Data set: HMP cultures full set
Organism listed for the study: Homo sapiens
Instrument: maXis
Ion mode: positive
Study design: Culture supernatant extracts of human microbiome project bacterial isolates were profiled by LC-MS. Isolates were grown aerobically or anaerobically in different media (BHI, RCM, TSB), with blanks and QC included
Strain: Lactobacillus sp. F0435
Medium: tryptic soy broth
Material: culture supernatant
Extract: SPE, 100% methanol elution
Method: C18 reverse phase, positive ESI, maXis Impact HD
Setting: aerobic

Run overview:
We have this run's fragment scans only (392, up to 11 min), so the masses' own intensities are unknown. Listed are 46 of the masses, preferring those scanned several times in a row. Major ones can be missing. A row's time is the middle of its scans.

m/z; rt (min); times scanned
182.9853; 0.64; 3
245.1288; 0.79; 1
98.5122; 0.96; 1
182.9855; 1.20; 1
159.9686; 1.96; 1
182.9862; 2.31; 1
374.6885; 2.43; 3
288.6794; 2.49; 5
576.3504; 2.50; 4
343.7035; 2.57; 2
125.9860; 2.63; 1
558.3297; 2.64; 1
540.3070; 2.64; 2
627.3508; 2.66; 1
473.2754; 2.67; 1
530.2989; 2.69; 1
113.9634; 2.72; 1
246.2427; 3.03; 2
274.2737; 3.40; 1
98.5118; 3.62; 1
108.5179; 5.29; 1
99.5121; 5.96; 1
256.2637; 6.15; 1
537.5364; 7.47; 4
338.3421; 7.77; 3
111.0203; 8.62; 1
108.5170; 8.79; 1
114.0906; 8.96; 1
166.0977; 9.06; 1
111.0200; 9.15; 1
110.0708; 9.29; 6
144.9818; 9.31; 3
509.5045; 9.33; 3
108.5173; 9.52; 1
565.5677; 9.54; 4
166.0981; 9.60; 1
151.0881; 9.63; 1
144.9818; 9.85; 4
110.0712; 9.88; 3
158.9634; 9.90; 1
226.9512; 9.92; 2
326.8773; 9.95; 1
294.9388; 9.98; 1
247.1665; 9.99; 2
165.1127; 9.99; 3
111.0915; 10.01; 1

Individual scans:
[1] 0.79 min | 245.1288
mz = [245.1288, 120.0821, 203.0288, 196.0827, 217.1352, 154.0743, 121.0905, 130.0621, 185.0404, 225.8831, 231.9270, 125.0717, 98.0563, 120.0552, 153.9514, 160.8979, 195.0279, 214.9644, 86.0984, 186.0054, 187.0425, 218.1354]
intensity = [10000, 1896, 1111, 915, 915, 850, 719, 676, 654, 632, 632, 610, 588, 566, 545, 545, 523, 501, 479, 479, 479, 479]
C14H17N2O2+; most likely C14H16N2O2 as [M+H]+. No structure assigned.

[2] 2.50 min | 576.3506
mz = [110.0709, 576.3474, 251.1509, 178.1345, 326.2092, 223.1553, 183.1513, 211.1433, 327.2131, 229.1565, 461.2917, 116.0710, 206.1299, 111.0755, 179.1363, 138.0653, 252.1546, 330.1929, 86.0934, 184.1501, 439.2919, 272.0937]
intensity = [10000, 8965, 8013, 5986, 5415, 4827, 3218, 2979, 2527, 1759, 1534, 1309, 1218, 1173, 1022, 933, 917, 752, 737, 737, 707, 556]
C28H46N7O6+; most likely C28H45N7O6 as [M+H]+. No structure assigned. Confidence 0.96. Class: Polypeptides.
Fragment ions:
  110.0709 = C5H8N3+
  116.0710 = C5H10NO2+
  138.0653 = C6H8N3O+
  206.1299 = C13H18O2+•
  211.1433 = C11H19N2O2+
  223.1553 = C11H19N4O+
  576.3474 = precursor
Candidates for C28H45N7O6 [M+H]+, with the chance of each:
  CC(C)CC(NC(=O)C1CCCN1C(=O)C(CC(C)C)NC(=O)C(N)Cc1cnc[nH]1)C(=O)N1CCCC1C(=O)O: 13%
  CCC(C)C(NC(=O)C1CCCN1C(=O)C(NC(=O)C(N)Cc1cnc[nH]1)C(C)CC)C(=O)N1CCCC1C(=O)O (in silico): 4%
  CCC(C)C(NC(=O)C(N)Cc1cnc[nH]1)C(=O)N1CCCC1C(=O)NC(CC(C)C)C(=O)N1CCCC1C(=O)O (in silico): 3%
  something else: 80%

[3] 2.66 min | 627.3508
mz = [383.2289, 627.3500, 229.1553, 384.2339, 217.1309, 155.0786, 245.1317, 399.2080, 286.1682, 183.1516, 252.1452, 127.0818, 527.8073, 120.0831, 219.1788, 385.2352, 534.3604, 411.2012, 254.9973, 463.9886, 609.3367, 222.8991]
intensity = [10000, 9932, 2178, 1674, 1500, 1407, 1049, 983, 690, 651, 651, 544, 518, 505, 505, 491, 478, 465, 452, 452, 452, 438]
C32H47N6O7+; most likely C32H46N6O7 as [M+H]+. No structure assigned. Confidence 0.74.
Fragment ions:
  155.0786 = C5H9N5O+•
  229.1553 = C11H21N2O3+
  245.1317 = C19H17+
  411.2012 = C22H27N4O4+
  609.3367 = C32H45N6O6+
  627.3500 = precursor
Candidates for C32H46N6O7 [M+H]+, with the chance of each:
  Isoleucine, L-prolyl-phenylalanyl-prolylglycyl-prolyl-, CCC(C)C(NC(=O)C1CCCN1C(=O)CNC(=O)C1CCCN1C(=O)C(Cc1ccccc1)NC(=O)C1CCCN1)C(=O)O: 45%
  something else: 55%

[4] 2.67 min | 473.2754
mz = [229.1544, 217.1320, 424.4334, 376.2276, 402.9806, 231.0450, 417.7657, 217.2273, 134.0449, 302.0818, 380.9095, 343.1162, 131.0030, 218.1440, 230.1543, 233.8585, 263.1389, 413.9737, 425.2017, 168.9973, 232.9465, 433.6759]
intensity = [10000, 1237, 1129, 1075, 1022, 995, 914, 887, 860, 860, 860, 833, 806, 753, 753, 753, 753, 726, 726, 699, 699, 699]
C25H37N4O5+; most likely C25H36N4O5 as [M+H]+. No structure assigned. This scan alone may not settle the call. Confidence 0.92.
Fragment ions:
  134.0449 = C4H8NO4+
  217.1320 = C13H17N2O+
  217.2273 = C12H29N2O+
  229.1544 = C11H21N2O3+
  230.1543 = C15H20NO+
  263.1389 = C14H19N2O3+
  376.2276 = C23H28N4O+•
Candidates for C25H36N4O5 [M+H]+, with the chance of each:
  CCC(C)C(NC(=O)C1CCCN1C(=O)C(Cc1ccccc1)NC(=O)C1CCCN1)C(=O)O (in silico): 17%
  CC(C)CC(NC(=O)C1CCCN1C(=O)C(Cc1ccccc1)NC(=O)C1CCCN1)C(=O)O (in silico): 3%
  something else: 80%

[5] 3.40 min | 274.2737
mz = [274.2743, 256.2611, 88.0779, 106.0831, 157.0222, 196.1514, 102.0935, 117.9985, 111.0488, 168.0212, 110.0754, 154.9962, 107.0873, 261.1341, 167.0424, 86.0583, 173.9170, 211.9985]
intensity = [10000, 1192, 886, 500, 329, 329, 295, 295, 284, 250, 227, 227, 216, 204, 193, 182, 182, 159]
C16H36NO2+; most likely C16H35NO2 as [M+H]+. No structure assigned.

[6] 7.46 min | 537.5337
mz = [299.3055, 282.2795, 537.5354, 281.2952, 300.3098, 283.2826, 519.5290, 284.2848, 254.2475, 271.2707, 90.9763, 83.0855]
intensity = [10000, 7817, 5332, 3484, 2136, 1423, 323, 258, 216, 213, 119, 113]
[M+H]+ of C34H68N2O2; a weak lead is N-[2-(hexadecanoylamino)ethyl]hexadecanamide, CCCCCCCCCCCCCCCC(=O)NCCNC(=O)CCCCCCCCCCCCCCC or something close to it. Confidence 0.67. Class: Fatty Acyls.
Fragment ions:
  281.2952 = C18H37N2+
  282.2795 = C18H36NO+
  299.3055 = C18H39N2O+
  537.5354 = precursor

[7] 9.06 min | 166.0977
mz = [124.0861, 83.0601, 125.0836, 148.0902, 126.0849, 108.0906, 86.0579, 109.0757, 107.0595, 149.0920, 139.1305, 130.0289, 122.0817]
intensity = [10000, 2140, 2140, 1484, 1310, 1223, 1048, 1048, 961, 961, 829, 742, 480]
C8H12N3O+; most likely C8H11N3O as [M+H]+. No structure assigned. This scan alone may not settle the call. Confidence 0.83.
Fragment ions:
  83.0601 = C4H7N2+
  107.0595 = C6H7N2+
  109.0757 = C6H9N2+
  124.0861 = C6H10N3+

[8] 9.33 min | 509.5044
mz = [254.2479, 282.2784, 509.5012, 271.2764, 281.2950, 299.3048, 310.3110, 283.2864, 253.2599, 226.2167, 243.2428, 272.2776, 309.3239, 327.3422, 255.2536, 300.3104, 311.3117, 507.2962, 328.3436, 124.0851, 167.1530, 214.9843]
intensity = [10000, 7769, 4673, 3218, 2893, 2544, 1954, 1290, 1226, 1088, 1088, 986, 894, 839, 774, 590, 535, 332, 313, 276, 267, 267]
C32H65N2O2+; most likely C32H64N2O2 as [M+H]+. No structure assigned. Confidence 0.94.
Fragment ions:
  226.2167 = C14H28NO+
  243.2428 = C14H31N2O+
  254.2479 = C16H32NO+
  281.2950 = C18H37N2+
  282.2784 = C18H36NO+
  299.3048 = C18H39N2O+
  309.3239 = C20H41N2+
  310.3110 = C20H40NO+
  509.5012 = precursor
Candidates for C32H64N2O2 [M+H]+, with the chance of each:
  N-[2-(tetradecanoylamino)ethyl]hexadecanamide, CCCCCCCCCCCCCCCC(=O)NCCNC(=O)CCCCCCCCCCCCC: 50%
  something else: 50%

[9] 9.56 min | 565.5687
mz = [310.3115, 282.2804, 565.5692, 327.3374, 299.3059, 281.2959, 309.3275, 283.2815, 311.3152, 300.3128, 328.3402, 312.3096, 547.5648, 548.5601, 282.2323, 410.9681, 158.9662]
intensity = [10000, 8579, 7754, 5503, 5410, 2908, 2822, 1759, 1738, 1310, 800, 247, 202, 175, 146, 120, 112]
[M+H]+ of C36H72N2O2; probably N-[2-(hexadecanoylamino)ethyl]octadecanamide, CCCCCCCCCCCCCCCCCC(=O)NCCNC(=O)CCCCCCCCCCCCCCC or a near isomer. Confidence 0.73. Class: Fatty Acyls.
Fragment ions:
  281.2959 = C18H37N2+
  282.2804 = C18H36NO+
  299.3059 = C18H39N2O+
  309.3275 = C20H41N2+
  310.3115 = C20H40NO+
  327.3374 = C20H43N2O+
  565.5692 = precursor

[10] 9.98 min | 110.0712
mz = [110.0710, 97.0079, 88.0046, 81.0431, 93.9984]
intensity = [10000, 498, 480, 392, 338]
C5H8N3+; most likely C5H7N3 as [M+H]+. No structure assigned.

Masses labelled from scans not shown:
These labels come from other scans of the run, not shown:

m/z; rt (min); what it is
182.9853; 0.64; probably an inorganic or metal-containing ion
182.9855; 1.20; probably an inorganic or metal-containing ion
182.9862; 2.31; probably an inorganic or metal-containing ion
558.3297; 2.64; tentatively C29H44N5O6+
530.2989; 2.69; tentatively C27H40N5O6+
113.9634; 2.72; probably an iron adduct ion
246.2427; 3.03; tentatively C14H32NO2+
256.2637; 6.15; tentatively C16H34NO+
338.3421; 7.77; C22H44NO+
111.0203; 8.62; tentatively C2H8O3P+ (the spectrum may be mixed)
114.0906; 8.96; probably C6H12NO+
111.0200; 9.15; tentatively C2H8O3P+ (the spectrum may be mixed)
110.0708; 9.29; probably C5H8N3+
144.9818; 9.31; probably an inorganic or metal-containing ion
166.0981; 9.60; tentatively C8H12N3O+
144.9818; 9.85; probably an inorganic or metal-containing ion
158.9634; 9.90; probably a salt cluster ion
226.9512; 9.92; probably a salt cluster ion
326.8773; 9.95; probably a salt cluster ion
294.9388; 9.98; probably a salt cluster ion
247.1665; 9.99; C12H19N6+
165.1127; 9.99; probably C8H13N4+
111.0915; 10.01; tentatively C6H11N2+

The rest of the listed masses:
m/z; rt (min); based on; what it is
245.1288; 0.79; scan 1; probably C14H16N2O2 [M+H]+
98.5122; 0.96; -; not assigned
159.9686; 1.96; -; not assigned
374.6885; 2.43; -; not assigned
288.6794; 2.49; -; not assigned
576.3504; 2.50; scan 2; probably C28H45N7O6 [M+H]+
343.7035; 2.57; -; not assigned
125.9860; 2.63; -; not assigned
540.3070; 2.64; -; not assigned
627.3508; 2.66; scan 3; probably C32H46N6O7 [M+H]+
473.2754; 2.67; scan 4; probably C25H36N4O5 [M+H]+
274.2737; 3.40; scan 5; probably C16H35NO2 [M+H]+
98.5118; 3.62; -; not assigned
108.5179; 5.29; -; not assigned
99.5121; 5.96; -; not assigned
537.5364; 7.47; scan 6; tentatively N-[2-(hexadecanoylamino)ethyl]hexadecanamide or an isomer, C34H68N2O2 [M+H]+, usually a lab contaminant
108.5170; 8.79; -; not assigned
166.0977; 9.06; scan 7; probably C8H11N3O [M+H]+
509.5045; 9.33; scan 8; probably C32H64N2O2 [M+H]+
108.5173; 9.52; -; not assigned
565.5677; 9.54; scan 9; likely N-[2-(hexadecanoylamino)ethyl]octadecanamide or an isomer, C36H72N2O2 [M+H]+, usually a lab contaminant
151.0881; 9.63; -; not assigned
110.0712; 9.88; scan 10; probably C5H7N3 [M+H]+

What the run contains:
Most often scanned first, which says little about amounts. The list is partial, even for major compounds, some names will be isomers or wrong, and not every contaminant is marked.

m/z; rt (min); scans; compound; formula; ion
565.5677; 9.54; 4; likely N-[2-(hexadecanoylamino)ethyl]octadecanamide or an isomer, usually a lab contaminant; C36H72N2O2; [M+H]+
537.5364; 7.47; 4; tentatively N-[2-(hexadecanoylamino)ethyl]hexadecanamide or an isomer, usually a lab contaminant; C34H68N2O2; [M+H]+